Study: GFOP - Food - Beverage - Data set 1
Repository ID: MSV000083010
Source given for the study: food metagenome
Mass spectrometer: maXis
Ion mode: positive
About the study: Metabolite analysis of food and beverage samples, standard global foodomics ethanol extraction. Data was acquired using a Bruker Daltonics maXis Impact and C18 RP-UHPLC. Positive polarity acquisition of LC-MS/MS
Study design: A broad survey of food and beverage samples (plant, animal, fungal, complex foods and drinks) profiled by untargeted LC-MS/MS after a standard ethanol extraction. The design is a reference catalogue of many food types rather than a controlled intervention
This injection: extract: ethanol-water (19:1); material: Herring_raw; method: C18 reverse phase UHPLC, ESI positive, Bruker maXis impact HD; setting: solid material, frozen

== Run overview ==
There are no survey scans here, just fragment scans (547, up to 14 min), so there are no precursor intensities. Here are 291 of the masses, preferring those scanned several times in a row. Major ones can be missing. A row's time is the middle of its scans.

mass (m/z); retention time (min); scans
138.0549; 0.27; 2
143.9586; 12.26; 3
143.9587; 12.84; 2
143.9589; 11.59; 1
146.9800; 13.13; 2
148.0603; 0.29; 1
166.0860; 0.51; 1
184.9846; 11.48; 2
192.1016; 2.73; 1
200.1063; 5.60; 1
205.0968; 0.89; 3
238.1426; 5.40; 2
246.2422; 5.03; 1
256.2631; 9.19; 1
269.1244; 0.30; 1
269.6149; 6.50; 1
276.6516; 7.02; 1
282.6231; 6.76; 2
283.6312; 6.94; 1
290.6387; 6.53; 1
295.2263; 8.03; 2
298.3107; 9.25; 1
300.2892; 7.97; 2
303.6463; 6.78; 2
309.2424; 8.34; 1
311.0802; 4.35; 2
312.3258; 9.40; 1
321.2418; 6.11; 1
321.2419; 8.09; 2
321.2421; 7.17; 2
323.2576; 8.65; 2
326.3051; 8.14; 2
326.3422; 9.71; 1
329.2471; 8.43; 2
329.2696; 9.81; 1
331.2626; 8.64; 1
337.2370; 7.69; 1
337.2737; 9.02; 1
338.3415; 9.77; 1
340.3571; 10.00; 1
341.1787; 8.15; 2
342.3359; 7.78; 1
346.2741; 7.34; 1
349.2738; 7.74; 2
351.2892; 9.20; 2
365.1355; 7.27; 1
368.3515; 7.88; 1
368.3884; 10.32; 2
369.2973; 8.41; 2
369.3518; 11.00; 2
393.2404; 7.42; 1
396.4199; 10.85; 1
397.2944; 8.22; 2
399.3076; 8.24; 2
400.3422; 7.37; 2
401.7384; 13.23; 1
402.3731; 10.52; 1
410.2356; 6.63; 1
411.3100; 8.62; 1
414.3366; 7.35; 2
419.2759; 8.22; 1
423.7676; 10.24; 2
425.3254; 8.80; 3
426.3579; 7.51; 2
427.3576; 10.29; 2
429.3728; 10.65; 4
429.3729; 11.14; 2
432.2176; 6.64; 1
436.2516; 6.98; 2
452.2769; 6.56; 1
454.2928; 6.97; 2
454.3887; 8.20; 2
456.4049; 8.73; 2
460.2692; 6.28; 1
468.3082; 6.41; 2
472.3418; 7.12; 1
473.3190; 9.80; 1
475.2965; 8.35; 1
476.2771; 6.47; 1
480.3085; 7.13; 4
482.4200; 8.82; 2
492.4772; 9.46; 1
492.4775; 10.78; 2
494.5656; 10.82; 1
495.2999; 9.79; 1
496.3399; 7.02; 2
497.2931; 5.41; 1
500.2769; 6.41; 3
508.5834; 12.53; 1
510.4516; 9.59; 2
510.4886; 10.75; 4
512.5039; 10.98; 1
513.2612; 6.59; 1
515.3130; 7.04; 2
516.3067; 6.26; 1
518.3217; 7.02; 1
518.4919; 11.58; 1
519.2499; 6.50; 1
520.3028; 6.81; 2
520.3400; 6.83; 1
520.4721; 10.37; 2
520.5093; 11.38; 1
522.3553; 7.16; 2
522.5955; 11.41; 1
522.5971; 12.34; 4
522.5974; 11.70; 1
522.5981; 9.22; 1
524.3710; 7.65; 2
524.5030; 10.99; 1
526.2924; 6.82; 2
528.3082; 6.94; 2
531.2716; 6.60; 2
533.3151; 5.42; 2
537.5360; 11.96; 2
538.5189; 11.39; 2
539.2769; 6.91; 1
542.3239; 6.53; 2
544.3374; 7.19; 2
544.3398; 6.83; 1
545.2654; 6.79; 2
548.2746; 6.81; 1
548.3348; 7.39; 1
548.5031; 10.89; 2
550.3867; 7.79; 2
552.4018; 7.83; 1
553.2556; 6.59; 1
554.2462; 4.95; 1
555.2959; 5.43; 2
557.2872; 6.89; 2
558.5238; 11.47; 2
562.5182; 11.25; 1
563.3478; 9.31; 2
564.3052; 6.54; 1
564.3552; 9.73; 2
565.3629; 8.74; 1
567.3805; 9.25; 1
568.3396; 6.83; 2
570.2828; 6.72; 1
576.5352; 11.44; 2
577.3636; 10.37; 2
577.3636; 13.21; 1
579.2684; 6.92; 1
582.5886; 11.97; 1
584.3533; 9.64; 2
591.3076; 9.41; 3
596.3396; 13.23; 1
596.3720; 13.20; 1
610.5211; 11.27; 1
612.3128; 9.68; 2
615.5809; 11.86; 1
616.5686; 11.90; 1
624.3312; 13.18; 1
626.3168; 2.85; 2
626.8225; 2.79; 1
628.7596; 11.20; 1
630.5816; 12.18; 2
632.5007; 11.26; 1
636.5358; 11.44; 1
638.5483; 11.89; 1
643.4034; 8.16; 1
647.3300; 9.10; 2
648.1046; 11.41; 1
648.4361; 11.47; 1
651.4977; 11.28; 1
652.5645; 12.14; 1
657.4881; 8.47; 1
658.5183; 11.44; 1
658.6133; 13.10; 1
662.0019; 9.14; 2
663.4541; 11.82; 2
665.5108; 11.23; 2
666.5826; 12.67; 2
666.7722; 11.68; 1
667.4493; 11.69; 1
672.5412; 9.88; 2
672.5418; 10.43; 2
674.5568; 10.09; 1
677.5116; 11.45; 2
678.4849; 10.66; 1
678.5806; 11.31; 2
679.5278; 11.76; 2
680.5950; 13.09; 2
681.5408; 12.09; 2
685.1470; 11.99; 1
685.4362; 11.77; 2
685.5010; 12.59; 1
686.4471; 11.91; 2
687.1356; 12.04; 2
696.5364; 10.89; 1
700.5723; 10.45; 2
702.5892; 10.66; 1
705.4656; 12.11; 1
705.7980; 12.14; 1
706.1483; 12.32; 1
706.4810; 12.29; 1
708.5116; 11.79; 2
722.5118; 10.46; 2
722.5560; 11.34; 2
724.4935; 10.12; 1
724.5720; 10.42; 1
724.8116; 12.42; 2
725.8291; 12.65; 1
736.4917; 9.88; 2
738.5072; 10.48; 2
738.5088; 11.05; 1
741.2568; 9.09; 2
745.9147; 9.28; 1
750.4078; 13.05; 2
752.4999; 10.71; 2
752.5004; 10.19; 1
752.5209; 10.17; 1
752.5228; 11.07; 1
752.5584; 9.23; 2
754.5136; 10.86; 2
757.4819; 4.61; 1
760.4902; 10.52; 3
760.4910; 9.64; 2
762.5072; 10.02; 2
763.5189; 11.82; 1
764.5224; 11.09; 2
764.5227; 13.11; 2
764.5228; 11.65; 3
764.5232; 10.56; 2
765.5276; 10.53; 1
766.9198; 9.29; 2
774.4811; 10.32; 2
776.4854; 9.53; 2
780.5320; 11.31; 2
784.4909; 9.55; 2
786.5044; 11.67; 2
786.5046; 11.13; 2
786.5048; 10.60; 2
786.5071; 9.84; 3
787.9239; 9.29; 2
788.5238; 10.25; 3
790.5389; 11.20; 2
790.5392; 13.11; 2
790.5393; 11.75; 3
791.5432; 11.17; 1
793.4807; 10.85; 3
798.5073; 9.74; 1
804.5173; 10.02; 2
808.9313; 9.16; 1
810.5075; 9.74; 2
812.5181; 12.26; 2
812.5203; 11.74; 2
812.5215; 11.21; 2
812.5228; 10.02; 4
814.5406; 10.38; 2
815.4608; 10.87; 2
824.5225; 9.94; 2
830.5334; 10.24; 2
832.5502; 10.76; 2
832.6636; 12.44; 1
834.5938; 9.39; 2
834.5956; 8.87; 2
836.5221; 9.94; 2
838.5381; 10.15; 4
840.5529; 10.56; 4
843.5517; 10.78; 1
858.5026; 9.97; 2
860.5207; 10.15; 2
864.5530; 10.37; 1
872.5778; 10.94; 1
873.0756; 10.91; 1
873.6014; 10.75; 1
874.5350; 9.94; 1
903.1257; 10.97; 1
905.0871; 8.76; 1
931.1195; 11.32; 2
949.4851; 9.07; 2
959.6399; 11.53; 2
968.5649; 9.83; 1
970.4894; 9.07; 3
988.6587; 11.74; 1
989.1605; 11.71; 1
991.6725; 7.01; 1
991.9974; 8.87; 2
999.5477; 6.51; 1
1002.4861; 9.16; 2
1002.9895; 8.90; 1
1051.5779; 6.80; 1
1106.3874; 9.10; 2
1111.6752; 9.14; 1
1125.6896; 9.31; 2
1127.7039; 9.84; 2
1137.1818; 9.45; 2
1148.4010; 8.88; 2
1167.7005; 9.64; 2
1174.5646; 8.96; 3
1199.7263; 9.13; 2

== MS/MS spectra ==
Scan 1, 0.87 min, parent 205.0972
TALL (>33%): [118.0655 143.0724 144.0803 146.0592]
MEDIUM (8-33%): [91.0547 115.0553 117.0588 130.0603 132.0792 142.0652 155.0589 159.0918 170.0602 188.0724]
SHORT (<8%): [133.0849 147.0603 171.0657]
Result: Level 2: Tryptophan | C11H12N2O2 | [M+H]+ | c1[nH]c2ccccc2c1CC(N)C(=O)O. (Organoheterocyclic compounds / Indoles and derivatives).
Peak assignments: 91.0547 C7H7+ loss of C4H6N2O2 | 118.0655 C8H8N+ from *c1c[nH]c2ccccc12 | 142.0652 C10H8N+ loss of CH5NO2 | 143.0724 C10H9N+• | 144.0803 C10H10N+ loss of CH3NO2 | 146.0592 C9H8NO+ loss of C2H5NO | 159.0918 C10H11N2+ tryptophan immonium | 170.0602 C11H8NO+ loss of H2O + NH3

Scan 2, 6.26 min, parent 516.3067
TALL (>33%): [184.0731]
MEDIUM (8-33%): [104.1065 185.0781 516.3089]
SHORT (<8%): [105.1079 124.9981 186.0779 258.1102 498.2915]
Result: lysophosphatidylcholine; LPC 18:4; C26H46NO7P; [M+H]+.
Peak assignments: 104.1065 C5H14NO+ | 184.0731 C5H15NO4P+ | 258.1102 C8H21NO6P+ | 516.3089 C26H47NO7P+ (precursor)

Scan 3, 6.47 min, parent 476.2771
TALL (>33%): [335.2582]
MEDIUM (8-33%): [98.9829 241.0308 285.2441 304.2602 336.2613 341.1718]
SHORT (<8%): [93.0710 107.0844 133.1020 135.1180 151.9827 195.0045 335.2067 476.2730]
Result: LPE 18:3, C23H42NO7P, [M+H]+; lysophosphatidylethanolamine by its class-specific fragments.
Peak assignments: 133.1020 C10H13+ | 195.0045 C5H8O6P+ | 335.2582 C21H35O3+ loss of C2H8NO4P | 341.1718 C14H30O7P+ loss of C9H13N | 476.2730 C23H43NO7P+ (precursor)

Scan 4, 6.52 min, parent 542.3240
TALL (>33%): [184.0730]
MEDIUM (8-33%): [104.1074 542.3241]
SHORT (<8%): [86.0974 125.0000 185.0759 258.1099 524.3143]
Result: LPC 20:5, C28H48NO7P, [M+H]+; lysophosphatidylcholine by its class-specific fragments.
Peak assignments: 104.1074 C5H14NO+ | 125.0000 C2H6O4P+ | 184.0730 C5H15NO4P+ | 542.3241 C28H49NO7P+ (precursor)

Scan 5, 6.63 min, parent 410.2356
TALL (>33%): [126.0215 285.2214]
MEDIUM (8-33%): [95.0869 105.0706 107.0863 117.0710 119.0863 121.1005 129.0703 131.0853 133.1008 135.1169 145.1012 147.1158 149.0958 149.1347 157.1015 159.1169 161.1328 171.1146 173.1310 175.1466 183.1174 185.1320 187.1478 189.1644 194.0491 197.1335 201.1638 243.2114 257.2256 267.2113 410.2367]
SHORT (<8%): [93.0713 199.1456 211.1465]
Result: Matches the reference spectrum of FA 20:5 amide of taurine: C22H35NO4S, ion [M+H]+. (N-acyl amide).
Peak assignments: 105.0706 C8H9+ | 107.0863 C8H11+ | 119.0863 C9H11+ | 121.1005 C9H13+ | 126.0215 C2H8NO3S+ | 129.0703 C10H9+ | 131.0853 C10H11+ | 133.1008 C10H13+ | 135.1169 C10H15+ | 145.1012 C11H13+ | 149.0958 C10H13O+ | 157.1015 C12H13+ | 159.1169 C12H15+ | 161.1328 C12H17+ | 183.1174 C14H15+ | 185.1320 C14H17+ | 187.1478 C14H19+ | 189.1644 C14H21+ | 194.0491 C6H12NO4S+ | 197.1335 C15H17+ | 201.1638 C15H21+ | 243.2114 C18H27+ loss of C4H9NO4S | 267.2113 C20H27+ | 285.2214 C20H29O+ loss of C2H7NO3S | 410.2367 C22H36NO4S+ (precursor)

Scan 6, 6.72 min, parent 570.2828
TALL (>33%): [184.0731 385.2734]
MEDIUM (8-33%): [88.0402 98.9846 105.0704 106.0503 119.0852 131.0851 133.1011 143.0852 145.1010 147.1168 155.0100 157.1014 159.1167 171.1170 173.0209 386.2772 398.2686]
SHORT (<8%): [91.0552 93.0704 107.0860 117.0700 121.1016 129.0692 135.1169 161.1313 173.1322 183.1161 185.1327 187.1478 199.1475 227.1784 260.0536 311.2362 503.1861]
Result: Likely the lipid LPS 22:6 (C28H44NO9P, [M+H]+). (p = 0.81).
Peak assignments: 88.0402 C3H6NO2+ | 91.0552 C7H7+ | 93.0704 C7H9+ | 98.9846 H4O4P+ | 105.0704 C8H9+ | 106.0503 C3H8NO3+ | 107.0860 C8H11+ | 117.0700 C9H9+ | 119.0852 C9H11+ | 121.1016 C9H13+ | 129.0692 C10H9+ | 131.0851 C10H11+ | 133.1011 C10H13+ | 135.1169 C10H15+ | 143.0852 C11H11+ | 145.1010 C11H13+ | 147.1168 C11H15+ | 155.0100 C3H8O5P+ | 157.1014 C12H13+ | 159.1167 C12H15+ | 171.1170 C13H15+ | 173.0209 C3H10O6P+ | 173.1322 C13H17+ | 183.1161 C14H15+ | 184.0731 C5H15NO4P+ | 185.1327 C14H17+ | 187.1478 C14H19+ | 199.1475 C15H19+ | 260.0536 C6H15NO8P+ | 311.2362 C22H31O+ | 385.2734 C25H37O3+ loss of C3H8NO6P | 398.2686 C25H36NO3+ loss of C3H9O6P

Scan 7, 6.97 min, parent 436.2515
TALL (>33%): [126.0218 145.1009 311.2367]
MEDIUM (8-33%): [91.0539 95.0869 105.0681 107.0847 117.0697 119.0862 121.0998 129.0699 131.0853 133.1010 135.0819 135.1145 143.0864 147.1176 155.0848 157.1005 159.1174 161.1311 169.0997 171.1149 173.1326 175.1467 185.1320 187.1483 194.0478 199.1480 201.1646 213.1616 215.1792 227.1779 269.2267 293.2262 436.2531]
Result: FA 22:6 amide of taurine, C24H37NO4S, [M+H]+ (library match). Belongs to N-acyl amide.
Peak assignments: 91.0539 C7H7+ | 107.0847 C8H11+ | 117.0697 C9H9+ | 119.0862 C9H11+ | 126.0218 C2H8NO3S+ | 129.0699 C10H9+ | 131.0853 C10H11+ | 133.1010 C10H13+ | 143.0864 C11H11+ | 145.1009 C11H13+ | 147.1176 C11H15+ | 155.0848 C12H11+ | 157.1005 C12H13+ | 159.1174 C12H15+ | 173.1326 C13H17+ | 185.1320 C14H17+ | 187.1483 C14H19+ | 194.0478 C6H12NO4S+ | 199.1480 C15H19+ | 201.1646 C15H21+ | 215.1792 C16H23+ | 269.2267 C20H29+ loss of C4H9NO4S | 293.2262 C22H29+ | 311.2367 C22H31O+ loss of C2H7NO3S | 436.2531 C24H38NO4S+ (precursor)

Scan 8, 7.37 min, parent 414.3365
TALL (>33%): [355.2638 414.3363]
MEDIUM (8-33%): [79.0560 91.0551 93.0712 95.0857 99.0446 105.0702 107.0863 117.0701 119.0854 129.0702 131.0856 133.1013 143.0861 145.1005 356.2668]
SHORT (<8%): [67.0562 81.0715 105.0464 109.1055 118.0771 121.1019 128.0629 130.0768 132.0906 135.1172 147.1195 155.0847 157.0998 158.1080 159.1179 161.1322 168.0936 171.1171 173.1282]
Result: Likely the lipid FA 22:6 ester of choline (C27H44NO2, [M]+). (p = 0.73).
Peak assignments: 91.0551 C7H7+ | 95.0857 C7H11+ | 99.0446 C5H7O2+ | 105.0702 C8H9+ | 107.0863 C8H11+ | 117.0701 C9H9+ | 119.0854 C9H11+ | 121.1019 C9H13+ | 129.0702 C10H9+ | 131.0856 C10H11+ | 133.1013 C10H13+ | 135.1172 C10H15+ | 143.0861 C11H11+ | 145.1005 C11H13+ | 155.0847 C12H11+ | 161.1322 C12H17+ | 171.1171 C13H15+ | 355.2638 C24H35O2+ loss of C3H9N | 414.3363 C27H44NO2+ (precursor)

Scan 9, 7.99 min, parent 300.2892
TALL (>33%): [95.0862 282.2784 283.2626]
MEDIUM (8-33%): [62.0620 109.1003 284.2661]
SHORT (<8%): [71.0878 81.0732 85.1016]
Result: Tentative: Palmitoylethanolamide (C18H37NO2, [M+H]+), C(CCCCCCCCCCCCC)CC(=O)NCCO, or a close isomer. Lipid shorthand: NAE 16:0. Chain isomers are possible. Compound class: Organic acids and derivatives > Carboximidic acids and derivatives.
Peak assignments: 85.1016 C6H13+ | 282.2784 C18H36NO+ loss of H2O | 283.2626 C18H35O2+ loss of NH3

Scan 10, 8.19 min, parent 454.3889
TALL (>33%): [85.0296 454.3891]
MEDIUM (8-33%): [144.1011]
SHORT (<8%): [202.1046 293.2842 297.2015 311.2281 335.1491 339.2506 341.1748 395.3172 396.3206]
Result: Lipid: CAR 20:1 (C27H51NO4, [M+H]+).
Peak assignments: 144.1011 C7H14NO2+ | 293.2842 C20H37O+ loss of C7H15NO3 | 395.3172 C24H43O4+ loss of C3H9N | 454.3891 C27H52NO4+ (precursor)

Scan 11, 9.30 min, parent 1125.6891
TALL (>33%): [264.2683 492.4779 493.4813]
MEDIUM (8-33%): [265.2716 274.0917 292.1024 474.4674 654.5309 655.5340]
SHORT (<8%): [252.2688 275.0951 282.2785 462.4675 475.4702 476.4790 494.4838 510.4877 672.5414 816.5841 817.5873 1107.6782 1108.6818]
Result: [M+H]+ of C55H100N2O21; a weak lead is GM3 d18:1/14:0, CCCCCCCCCCCCCC=CC(O)C(COC1OC(CO)C(OC2OC(CO)C(O)C(OC3(C(=O)O)CC(O)C(NC(C)=O)C(C(O)C(O)CO)O3)C2O)C(O)C1O)NC(=O)CCCCCCCCCCCCC or something close to it. (p = 0.53). Likely class: Sphingolipids.
Peak assignments: 264.2683 C18H34N+ | 274.0917 C11H16NO7+ | 282.2785 C18H36NO+ | 292.1024 C11H18NO8+ | 474.4674 C32H60NO+ | 492.4779 C32H62NO2+ | 510.4877 C32H64NO3+ | 654.5309 C38H72NO7+ | 816.5841 C44H82NO12+ | 1107.6782 C55H99N2O20+ loss of H2O

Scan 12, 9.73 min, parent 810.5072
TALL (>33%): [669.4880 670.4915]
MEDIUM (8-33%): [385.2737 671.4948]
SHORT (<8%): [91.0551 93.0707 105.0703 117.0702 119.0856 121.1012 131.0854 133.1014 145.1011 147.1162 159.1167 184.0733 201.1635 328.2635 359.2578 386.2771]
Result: phosphatidylethanolamine; PE 42:11; C47H72NO8P; [M+H]+.
Peak assignments: 131.0854 C10H11+ | 145.1011 C11H13+ | 201.1635 C15H21+ | 328.2635 C22H34NO+ | 385.2737 C25H37O3+ | 669.4880 C45H65O4+ loss of C2H8NO4P

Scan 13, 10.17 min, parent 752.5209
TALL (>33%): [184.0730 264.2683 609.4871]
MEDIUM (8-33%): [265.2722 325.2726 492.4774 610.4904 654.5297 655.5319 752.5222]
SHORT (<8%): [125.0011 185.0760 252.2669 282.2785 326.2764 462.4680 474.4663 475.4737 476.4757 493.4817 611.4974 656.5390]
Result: PC 34:5, C42H74NO8P, [M+H]+; phosphatidylcholine by its class-specific fragments.
Peak assignments: 184.0730 C5H15NO4P+ | 264.2683 C18H34N+ | 282.2785 C18H36NO+ | 325.2726 C20H37O3+ | 474.4663 C32H60NO+ | 492.4774 C32H62NO2+ | 655.5319 C42H71O5+ loss of H4NO3P | 752.5222 C42H75NO8P+ (precursor)

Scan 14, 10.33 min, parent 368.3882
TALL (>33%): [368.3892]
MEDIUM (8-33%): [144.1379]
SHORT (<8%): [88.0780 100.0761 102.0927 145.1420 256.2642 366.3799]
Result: [M+H]+ of C24H49NO; a weak lead is 14-methyl-N-octylpentadecanamide, CCCCCCCCNC(=O)CCCCCCCCCCCCC(C)C or something close to it. (p = 0.51). Likely class: Fatty Acyls.
Peak assignments: 100.0761 C5H10NO+ | 144.1379 C8H18NO+ | 256.2642 C16H34NO+ loss of C8H16 | 368.3892 C24H50NO+ (precursor)

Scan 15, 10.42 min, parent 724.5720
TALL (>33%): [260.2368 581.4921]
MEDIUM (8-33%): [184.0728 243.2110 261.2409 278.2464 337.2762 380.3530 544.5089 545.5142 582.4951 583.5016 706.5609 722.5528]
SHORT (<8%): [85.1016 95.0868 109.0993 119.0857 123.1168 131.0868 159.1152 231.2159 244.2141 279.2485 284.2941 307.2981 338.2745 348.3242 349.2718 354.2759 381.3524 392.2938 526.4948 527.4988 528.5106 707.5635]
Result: Tentatively the lipid HexCer 36:3;O2 (C42H77NO8, [M+H]+). (p = 0.75).
Peak assignments: 119.0857 C9H11+ | 123.1168 C9H15+ | 243.2110 C18H27+ | 260.2368 C18H30N+ | 284.2941 C18H38NO+ | 337.2762 C24H35N+• | 380.3530 C24H46NO2+ | 381.3524 C28H45+ | 392.2938 C27H38NO+ | 544.5089 C36H66NO2+ loss of C6H12O6 | 545.5142 C33H69O5+ loss of C9H9NO3 | 581.4921 C39H65O3+ | 706.5609 C42H76NO7+ loss of H2O

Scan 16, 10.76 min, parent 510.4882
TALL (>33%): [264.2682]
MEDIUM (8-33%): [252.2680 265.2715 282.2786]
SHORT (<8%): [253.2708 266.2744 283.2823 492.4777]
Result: The fragments point to ceramide: Cer 18:1;O2/14:0, C32H63NO3, [M+H]+. Double-bond positions are not determined.
Peak assignments: 252.2680 C17H34N+ | 264.2682 C18H34N+ | 282.2786 C18H36NO+

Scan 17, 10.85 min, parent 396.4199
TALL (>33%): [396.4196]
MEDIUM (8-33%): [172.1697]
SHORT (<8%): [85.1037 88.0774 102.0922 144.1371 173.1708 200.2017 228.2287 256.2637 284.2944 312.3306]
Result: [M+H]+ of C26H53NO; a weak lead is N-octyloctadecanamide, CCCCCCCCCCCCCCCCCC(=O)NCCCCCCCC or something close to it. (p = 0.52). Likely class: Fatty Acyls.
Peak assignments: 102.0922 C5H12NO+ | 172.1697 C10H22NO+ | 200.2017 C12H26NO+ loss of C14H28 | 256.2637 C16H34NO+ loss of C10H20 | 284.2944 C18H38NO+ loss of C8H16 | 396.4196 C26H54NO+ (precursor)
Ranked candidates for C26H53NO [M+H]+: N-octyloctadecanamide, CCCCCCCCCCCCCCCCCC(=O)NCCCCCCCC, p=0.13 | N-hexadecyldecanamide, CCCCCCCCCCCCCCCCNC(=O)CCCCCCCCC, p=0.12 | 16-methyl-N-octylheptadecanamide, CCCCCCCCNC(=O)CCCCCCCCCCCCCCC(C)C, p=0.07 | N,N-dioctyldecanamide, CCCCCCCCCC(=O)N(CCCCCCCC)CCCCCCCC, p=0.04 | not listed, p=0.64

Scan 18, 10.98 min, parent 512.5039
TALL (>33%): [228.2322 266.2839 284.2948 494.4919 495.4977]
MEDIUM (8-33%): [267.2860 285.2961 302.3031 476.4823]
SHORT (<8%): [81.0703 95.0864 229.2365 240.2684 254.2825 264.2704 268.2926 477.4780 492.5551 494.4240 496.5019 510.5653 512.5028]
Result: Tentatively the lipid Cer 32:0;O2 (C32H65NO3, [M+H]+). (p = 0.66).
Peak assignments: 95.0864 C7H11+ | 228.2322 C14H30NO+ | 266.2839 C18H36N+ | 284.2948 C18H38NO+ | 476.4823 C32H62NO+ loss of 2 H2O | 494.4919 C32H64NO2+ loss of H2O | 512.5028 C32H66NO3+ (precursor)

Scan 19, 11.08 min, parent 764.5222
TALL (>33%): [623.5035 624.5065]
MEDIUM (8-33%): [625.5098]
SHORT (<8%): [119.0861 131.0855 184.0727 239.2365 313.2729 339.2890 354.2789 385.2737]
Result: Lipid: PE 38:6 (C43H74NO8P, [M+H]+). Only the total of carbons and double bonds is known.
Peak assignments: 239.2365 C16H31O+ | 313.2729 C19H37O3+ | 354.2789 C24H36NO+ | 623.5035 C41H67O4+ loss of C2H8NO4P

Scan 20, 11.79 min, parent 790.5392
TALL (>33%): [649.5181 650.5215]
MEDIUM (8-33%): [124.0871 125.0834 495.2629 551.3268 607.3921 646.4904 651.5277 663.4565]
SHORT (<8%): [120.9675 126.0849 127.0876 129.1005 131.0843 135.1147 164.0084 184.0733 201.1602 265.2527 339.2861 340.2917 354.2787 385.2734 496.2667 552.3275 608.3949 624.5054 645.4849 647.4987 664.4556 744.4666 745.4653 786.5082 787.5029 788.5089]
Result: Level 3: PE 40:7 | C45H76NO8P | [M+H]+.
Peak assignments: 265.2527 C18H33O+ | 354.2787 C24H36NO+ | 647.4987 C36H72O7P+ loss of C9H5NO | 649.5181 C43H69O4+ loss of C2H8NO4P | 663.4565 C42H64O4P+

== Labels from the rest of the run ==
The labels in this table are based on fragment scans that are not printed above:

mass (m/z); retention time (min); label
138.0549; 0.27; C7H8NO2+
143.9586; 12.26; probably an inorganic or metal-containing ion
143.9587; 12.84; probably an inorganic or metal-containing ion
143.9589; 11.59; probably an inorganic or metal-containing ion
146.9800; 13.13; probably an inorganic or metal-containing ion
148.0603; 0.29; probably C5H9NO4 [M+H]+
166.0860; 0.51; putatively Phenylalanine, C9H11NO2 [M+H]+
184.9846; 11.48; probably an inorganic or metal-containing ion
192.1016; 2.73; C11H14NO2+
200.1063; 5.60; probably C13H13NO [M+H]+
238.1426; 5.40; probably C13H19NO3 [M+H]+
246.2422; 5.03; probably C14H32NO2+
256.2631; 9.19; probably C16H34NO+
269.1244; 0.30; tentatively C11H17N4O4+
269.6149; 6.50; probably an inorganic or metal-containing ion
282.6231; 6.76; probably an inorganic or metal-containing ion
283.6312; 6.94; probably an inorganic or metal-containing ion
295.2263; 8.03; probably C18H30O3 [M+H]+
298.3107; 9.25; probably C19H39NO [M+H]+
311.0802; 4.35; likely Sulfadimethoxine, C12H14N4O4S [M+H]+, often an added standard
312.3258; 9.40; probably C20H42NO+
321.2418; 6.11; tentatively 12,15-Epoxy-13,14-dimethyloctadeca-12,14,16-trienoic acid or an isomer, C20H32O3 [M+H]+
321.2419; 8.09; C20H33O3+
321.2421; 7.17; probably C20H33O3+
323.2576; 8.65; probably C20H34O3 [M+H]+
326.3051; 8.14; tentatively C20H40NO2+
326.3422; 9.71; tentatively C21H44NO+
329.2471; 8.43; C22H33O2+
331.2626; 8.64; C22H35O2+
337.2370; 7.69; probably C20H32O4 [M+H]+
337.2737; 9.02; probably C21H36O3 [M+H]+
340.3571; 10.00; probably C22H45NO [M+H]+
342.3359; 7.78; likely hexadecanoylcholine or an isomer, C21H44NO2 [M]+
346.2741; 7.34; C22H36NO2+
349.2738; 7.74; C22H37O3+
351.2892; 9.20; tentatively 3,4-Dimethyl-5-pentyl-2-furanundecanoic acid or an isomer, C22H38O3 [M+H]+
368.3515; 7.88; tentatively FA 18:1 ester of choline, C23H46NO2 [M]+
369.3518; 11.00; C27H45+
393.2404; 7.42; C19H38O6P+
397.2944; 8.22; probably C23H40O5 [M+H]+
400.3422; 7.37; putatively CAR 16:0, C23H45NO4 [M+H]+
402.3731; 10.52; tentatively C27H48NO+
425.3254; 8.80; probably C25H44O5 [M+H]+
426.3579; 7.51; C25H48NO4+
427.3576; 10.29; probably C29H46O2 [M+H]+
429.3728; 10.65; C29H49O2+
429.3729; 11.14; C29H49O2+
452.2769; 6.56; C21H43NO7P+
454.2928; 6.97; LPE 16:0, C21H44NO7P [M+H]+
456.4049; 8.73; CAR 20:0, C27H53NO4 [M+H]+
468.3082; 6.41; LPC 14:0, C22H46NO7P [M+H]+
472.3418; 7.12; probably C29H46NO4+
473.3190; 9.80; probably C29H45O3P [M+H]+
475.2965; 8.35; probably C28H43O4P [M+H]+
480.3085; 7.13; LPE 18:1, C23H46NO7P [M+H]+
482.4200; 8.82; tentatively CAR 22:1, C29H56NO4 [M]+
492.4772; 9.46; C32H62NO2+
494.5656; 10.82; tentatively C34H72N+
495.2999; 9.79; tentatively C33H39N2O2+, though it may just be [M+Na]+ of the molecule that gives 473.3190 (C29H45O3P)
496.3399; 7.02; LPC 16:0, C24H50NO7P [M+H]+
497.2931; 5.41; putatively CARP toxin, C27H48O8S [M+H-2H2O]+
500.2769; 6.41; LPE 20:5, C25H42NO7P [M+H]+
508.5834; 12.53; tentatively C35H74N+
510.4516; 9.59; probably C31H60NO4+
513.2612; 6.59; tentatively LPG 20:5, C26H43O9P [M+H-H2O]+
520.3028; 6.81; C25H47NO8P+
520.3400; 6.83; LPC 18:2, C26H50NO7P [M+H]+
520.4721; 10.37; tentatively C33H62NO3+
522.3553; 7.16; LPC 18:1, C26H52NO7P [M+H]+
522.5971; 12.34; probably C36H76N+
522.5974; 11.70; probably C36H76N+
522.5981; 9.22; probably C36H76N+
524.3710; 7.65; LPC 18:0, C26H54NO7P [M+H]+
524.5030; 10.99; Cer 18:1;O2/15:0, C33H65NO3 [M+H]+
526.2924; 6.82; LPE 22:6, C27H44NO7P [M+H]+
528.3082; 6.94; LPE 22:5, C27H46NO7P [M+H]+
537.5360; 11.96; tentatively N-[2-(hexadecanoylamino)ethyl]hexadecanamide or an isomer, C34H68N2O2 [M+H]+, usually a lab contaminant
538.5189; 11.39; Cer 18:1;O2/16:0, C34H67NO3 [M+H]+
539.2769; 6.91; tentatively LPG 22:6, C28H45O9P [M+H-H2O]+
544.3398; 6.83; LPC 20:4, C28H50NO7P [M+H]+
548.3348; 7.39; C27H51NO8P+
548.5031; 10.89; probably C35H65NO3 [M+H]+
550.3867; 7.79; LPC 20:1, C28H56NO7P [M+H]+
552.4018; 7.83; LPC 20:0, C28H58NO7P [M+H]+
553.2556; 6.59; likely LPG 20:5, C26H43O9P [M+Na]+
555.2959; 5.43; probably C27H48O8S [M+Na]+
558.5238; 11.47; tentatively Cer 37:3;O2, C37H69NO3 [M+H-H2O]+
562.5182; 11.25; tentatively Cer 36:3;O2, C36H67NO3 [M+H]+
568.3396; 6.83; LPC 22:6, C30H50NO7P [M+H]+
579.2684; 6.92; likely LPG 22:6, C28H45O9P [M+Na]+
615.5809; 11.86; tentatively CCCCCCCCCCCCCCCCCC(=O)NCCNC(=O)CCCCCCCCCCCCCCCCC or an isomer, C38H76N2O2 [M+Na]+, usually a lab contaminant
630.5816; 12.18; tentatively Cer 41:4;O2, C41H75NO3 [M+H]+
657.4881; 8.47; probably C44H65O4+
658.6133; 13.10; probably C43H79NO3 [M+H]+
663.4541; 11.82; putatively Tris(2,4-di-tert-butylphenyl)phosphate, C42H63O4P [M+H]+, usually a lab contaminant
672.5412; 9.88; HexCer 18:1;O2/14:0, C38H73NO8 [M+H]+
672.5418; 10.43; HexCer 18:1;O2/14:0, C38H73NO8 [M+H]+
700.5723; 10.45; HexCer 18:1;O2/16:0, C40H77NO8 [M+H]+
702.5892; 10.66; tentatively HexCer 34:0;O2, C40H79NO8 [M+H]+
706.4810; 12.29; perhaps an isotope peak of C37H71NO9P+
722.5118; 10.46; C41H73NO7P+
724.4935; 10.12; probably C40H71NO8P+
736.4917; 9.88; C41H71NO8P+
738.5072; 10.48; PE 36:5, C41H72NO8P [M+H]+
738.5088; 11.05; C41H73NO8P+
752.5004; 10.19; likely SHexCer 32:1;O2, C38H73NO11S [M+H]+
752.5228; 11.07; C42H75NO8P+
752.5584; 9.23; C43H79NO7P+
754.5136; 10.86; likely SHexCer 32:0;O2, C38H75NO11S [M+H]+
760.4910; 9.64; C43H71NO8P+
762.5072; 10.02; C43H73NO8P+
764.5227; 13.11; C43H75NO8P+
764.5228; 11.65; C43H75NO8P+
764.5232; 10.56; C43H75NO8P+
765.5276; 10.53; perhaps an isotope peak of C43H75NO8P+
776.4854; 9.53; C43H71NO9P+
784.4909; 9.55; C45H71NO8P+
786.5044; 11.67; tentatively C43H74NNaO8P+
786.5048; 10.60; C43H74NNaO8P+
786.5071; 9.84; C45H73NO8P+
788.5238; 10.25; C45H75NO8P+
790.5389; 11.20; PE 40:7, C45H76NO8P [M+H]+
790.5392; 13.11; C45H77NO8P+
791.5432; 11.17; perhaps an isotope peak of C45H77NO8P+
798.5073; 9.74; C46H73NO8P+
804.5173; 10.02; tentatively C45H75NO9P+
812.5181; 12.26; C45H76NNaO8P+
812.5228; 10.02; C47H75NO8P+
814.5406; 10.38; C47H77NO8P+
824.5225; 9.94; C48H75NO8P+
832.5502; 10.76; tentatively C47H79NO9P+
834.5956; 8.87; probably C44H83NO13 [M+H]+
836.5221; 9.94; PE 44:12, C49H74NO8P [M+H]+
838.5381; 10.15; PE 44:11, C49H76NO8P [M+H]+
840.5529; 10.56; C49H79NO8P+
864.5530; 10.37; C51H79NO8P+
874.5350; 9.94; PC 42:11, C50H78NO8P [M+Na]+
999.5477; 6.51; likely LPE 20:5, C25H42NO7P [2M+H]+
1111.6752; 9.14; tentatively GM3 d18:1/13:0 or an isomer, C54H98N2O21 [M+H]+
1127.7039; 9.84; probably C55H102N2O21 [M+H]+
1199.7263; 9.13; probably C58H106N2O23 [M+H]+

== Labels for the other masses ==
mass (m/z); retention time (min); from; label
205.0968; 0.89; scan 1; putatively Tryptophan, C11H12N2O2 [M+H]+
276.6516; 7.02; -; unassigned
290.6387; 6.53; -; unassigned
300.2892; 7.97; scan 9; tentatively Palmitoylethanolamide or an isomer, C18H37NO2 [M+H]+
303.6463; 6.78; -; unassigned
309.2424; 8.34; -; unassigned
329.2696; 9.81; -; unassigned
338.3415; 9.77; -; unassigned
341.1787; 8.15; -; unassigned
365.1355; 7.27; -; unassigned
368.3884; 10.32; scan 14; tentatively 14-methyl-N-octylpentadecanamide or an isomer, C24H49NO [M+H]+
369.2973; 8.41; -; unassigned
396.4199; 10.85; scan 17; tentatively N-octyloctadecanamide or an isomer, C26H53NO [M+H]+, usually a lab contaminant
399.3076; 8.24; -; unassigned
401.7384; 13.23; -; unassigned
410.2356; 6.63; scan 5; putatively FA 20:5 amide of taurine, C22H35NO4S [M+H]+
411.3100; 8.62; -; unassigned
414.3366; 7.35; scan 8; likely FA 22:6 ester of choline, C27H44NO2 [M]+
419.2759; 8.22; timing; probably [M+Na]+ of the molecule that gives 397.2944 (C23H40O5)
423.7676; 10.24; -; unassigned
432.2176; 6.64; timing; probably [M+Na]+ of the molecule that gives 410.2356 (putatively FA 20:5 amide of taurine)
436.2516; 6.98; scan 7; putatively FA 22:6 amide of taurine, C24H37NO4S [M+H]+
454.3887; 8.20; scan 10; CAR 20:1, C27H51NO4 [M+H]+
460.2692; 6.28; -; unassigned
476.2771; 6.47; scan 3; LPE 18:3, C23H42NO7P [M+H]+
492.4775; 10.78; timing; probably [M+H-H2O]+ of the molecule that gives 510.4886 (Cer 18:1;O2/14:0)
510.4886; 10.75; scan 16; Cer 18:1;O2/14:0, C32H63NO3 [M+H]+
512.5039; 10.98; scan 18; tentatively Cer 32:0;O2, C32H65NO3 [M+H]+
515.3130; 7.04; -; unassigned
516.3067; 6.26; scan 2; LPC 18:4, C26H46NO7P [M+H]+
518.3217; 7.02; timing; probably [M+Na]+ of the molecule that gives 496.3399 (LPC 16:0)
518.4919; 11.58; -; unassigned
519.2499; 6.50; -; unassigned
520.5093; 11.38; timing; probably [M+H-H2O]+ of the molecule that gives 538.5189 (Cer 18:1;O2/16:0)
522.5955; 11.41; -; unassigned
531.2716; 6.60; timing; probably [M+H]+ of the molecule that gives 553.2556 (likely LPG 20:5)
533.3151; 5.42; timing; probably [M+H]+ of the molecule that gives 497.2931 (putatively CARP toxin)
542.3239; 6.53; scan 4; LPC 20:5, C28H48NO7P [M+H]+
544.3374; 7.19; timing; probably [M+Na]+ of the molecule that gives 522.3553 (LPC 18:1)
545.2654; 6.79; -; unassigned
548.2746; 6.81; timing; probably [M+Na]+ of the molecule that gives 526.2924 (LPE 22:6)
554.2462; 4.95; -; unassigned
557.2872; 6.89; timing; probably [M+H]+ of the molecule that gives 579.2684 (likely LPG 22:6)
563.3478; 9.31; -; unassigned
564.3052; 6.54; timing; probably [M+Na]+ of the molecule that gives 542.3239 (LPC 20:5)
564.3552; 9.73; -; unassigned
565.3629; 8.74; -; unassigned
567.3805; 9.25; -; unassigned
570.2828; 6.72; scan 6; likely LPS 22:6, C28H44NO9P [M+H]+
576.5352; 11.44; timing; probably [M+H]+ of the molecule that gives 558.5238 (tentatively Cer 37:3;O2)
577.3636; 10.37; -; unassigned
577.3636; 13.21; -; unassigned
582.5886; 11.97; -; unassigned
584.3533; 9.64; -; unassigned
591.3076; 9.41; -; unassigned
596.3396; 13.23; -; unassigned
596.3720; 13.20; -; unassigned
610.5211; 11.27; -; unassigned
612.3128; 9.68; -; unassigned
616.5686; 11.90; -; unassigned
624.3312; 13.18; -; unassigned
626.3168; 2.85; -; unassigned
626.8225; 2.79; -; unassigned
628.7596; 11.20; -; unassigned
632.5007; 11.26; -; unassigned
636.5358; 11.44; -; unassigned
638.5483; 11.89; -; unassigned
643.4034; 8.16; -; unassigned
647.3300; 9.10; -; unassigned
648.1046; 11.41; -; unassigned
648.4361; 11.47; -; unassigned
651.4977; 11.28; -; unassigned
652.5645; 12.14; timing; probably [M+Na]+ of the molecule that gives 630.5816 (tentatively Cer 41:4;O2)
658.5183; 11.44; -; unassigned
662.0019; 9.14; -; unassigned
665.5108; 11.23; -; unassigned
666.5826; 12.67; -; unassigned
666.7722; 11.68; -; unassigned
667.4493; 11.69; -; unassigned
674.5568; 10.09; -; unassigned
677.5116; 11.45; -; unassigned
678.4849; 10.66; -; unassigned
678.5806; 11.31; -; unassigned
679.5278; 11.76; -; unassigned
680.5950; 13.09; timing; probably [M+Na]+ of the molecule that gives 658.6133 (C43H79NO3)
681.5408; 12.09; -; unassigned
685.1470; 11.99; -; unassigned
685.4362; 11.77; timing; probably [M+Na]+ of the molecule that gives 663.4541 (putatively Tris(2,4-di-tert-butylphenyl)phosphate), usually a lab contaminant
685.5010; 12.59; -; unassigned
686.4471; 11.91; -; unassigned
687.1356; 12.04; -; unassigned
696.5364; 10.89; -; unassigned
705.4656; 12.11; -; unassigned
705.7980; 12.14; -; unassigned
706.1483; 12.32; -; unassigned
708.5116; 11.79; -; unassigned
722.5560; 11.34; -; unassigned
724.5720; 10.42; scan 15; tentatively HexCer 36:3;O2, C42H77NO8 [M+H]+
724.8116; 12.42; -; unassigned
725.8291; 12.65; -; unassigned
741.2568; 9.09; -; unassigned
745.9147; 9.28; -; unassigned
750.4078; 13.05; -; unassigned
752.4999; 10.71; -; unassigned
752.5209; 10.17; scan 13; PC 34:5, C42H74NO8P [M+H]+
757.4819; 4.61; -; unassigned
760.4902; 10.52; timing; probably [M+Na]+ of the molecule that gives 738.5072 (PE 36:5)
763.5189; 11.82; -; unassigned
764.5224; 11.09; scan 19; PE 38:6, C43H74NO8P [M+H]+
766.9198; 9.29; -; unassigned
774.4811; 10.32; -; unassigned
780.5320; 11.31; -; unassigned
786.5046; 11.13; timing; probably [M+Na]+ of the molecule that gives 764.5224 (PE 38:6)
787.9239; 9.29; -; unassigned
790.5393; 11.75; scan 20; PE 40:7, C45H76NO8P [M+H]+
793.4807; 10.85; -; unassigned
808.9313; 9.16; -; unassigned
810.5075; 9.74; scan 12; PE 42:11, C47H72NO8P [M+H]+
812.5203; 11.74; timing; probably [M+Na]+ of the molecule that gives 790.5393 (PE 40:7)
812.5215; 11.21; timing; probably [M+Na]+ of the molecule that gives 790.5389 (PE 40:7)
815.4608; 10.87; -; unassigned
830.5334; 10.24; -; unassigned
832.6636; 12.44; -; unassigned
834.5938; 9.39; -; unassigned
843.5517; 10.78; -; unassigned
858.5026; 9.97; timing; probably [M+Na]+ of the molecule that gives 836.5221 (PE 44:12)
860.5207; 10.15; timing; probably [M+Na]+ of the molecule that gives 838.5381 (PE 44:11)
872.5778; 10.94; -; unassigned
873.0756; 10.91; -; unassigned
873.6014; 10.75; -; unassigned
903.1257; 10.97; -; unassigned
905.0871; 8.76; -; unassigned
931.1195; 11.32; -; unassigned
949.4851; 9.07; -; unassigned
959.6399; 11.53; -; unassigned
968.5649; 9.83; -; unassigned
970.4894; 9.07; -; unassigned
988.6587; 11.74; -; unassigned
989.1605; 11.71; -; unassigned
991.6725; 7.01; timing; probably [2M+H]+ of the molecule that gives 496.3399 (LPC 16:0)
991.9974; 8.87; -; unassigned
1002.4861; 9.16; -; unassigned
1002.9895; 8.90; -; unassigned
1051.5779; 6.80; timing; probably [2M+H]+ of the molecule that gives 526.2924 (LPE 22:6)
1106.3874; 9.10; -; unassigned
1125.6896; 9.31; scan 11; tentatively GM3 d18:1/14:0 or an isomer, C55H100N2O21 [M+H]+
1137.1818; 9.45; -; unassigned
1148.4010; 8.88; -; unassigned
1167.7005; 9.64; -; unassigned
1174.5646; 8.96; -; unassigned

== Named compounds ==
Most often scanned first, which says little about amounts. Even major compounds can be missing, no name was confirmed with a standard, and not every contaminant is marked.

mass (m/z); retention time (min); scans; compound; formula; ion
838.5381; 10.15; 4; PE 44:11; C49H76NO8P; [M+H]+
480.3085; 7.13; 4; LPE 18:1; C23H46NO7P; [M+H]+
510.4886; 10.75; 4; Cer 18:1;O2/14:0; C32H63NO3; [M+H]+
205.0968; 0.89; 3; putatively Tryptophan; C11H12N2O2; [M+H]+
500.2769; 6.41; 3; LPE 20:5; C25H42NO7P; [M+H]+
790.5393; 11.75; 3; PE 40:7; C45H76NO8P; [M+H]+
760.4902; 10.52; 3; PE 36:5; C41H72NO8P; probably [M+Na]+
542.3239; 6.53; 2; LPC 20:5; C28H48NO7P; [M+H]+
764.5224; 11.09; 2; PE 38:6; C43H74NO8P; [M+H]+
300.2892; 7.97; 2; tentatively Palmitoylethanolamide or an isomer; C18H37NO2; [M+H]+
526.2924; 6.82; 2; LPE 22:6; C27H44NO7P; [M+H]+
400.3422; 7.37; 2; putatively CAR 16:0; C23H45NO4; [M+H]+
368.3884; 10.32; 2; tentatively 14-methyl-N-octylpentadecanamide or an isomer; C24H49NO; [M+H]+
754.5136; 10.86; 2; likely SHexCer 32:0;O2; C38H75NO11S; [M+H]+
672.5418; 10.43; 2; HexCer 18:1;O2/14:0; C38H73NO8; [M+H]+
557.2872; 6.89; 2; likely LPG 22:6; C28H45O9P; probably [M+H]+
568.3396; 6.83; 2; LPC 22:6; C30H50NO7P; [M+H]+
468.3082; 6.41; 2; LPC 14:0; C22H46NO7P; [M+H]+
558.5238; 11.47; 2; tentatively Cer 37:3;O2; C37H69NO3; [M+H-H2O]+
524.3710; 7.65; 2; LPC 18:0; C26H54NO7P; [M+H]+
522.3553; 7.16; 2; LPC 18:1; C26H52NO7P; [M+H]+
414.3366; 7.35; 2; likely FA 22:6 ester of choline; C27H44NO2; [M]+
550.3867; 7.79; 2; LPC 20:1; C28H56NO7P; [M+H]+
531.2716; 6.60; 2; likely LPG 20:5; C26H43O9P; probably [M+H]+
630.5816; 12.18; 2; tentatively Cer 41:4;O2; C41H75NO3; [M+H]+
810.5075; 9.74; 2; PE 42:11; C47H72NO8P; [M+H]+
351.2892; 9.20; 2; tentatively 3,4-Dimethyl-5-pentyl-2-furanundecanoic acid or an isomer; C22H38O3; [M+H]+
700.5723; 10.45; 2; HexCer 18:1;O2/16:0; C40H77NO8; [M+H]+
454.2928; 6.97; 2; LPE 16:0; C21H44NO7P; [M+H]+
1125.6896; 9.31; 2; tentatively GM3 d18:1/14:0 or an isomer; C55H100N2O21; [M+H]+
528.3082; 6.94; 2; LPE 22:5; C27H46NO7P; [M+H]+
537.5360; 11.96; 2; tentatively N-[2-(hexadecanoylamino)ethyl]hexadecanamide or an isomer, usually a lab contaminant; C34H68N2O2; [M+H]+
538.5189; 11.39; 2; Cer 18:1;O2/16:0; C34H67NO3; [M+H]+
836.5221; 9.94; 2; PE 44:12; C49H74NO8P; [M+H]+
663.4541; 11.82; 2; putatively Tris(2,4-di-tert-butylphenyl)phosphate, usually a lab contaminant; C42H63O4P; [M+H]+
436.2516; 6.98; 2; putatively FA 22:6 amide of taurine; C24H37NO4S; [M+H]+
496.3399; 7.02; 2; LPC 16:0; C24H50NO7P; [M+H]+
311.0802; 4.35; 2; likely Sulfadimethoxine, often an added standard; C12H14N4O4S; [M+H]+
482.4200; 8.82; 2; tentatively CAR 22:1; C29H56NO4; [M]+
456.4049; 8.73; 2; CAR 20:0; C27H53NO4; [M+H]+
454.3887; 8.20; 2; CAR 20:1; C27H51NO4; [M+H]+
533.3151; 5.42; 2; putatively CARP toxin; C27H48O8S; probably [M+H]+
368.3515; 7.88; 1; tentatively FA 18:1 ester of choline; C23H46NO2; [M]+
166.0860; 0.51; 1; putatively Phenylalanine; C9H11NO2; [M+H]+
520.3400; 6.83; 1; LPC 18:2; C26H50NO7P; [M+H]+
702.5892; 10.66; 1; tentatively HexCer 34:0;O2; C40H79NO8; [M+H]+
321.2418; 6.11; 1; tentatively 12,15-Epoxy-13,14-dimethyloctadeca-12,14,16-trienoic acid or an isomer; C20H32O3; [M+H]+
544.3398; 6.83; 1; LPC 20:4; C28H50NO7P; [M+H]+
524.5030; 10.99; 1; Cer 18:1;O2/15:0; C33H65NO3; [M+H]+
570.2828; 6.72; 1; likely LPS 22:6; C28H44NO9P; [M+H]+
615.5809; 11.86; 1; tentatively CCCCCCCCCCCCCCCCCC(=O)NCCNC(=O)CCCCCCCCCCCCCCCCC or an isomer, usually a lab contaminant; C38H76N2O2; [M+Na]+
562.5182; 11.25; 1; tentatively Cer 36:3;O2; C36H67NO3; [M+H]+
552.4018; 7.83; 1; LPC 20:0; C28H58NO7P; [M+H]+
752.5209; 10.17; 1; PC 34:5; C42H74NO8P; [M+H]+
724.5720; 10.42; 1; tentatively HexCer 36:3;O2; C42H77NO8; [M+H]+
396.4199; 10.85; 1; tentatively N-octyloctadecanamide or an isomer, usually a lab contaminant; C26H53NO; [M+H]+
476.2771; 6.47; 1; LPE 18:3; C23H42NO7P; [M+H]+
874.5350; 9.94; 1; PC 42:11; C50H78NO8P; [M+Na]+
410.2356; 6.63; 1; putatively FA 20:5 amide of taurine; C22H35NO4S; [M+H]+
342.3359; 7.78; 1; likely hexadecanoylcholine or an isomer; C21H44NO2; [M]+
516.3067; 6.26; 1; LPC 18:4; C26H46NO7P; [M+H]+
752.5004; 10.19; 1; likely SHexCer 32:1;O2; C38H73NO11S; [M+H]+
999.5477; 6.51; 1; likely LPE 20:5; C25H42NO7P; [2M+H]+
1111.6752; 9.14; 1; tentatively GM3 d18:1/13:0 or an isomer; C54H98N2O21; [M+H]+
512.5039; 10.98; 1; tentatively Cer 32:0;O2; C32H65NO3; [M+H]+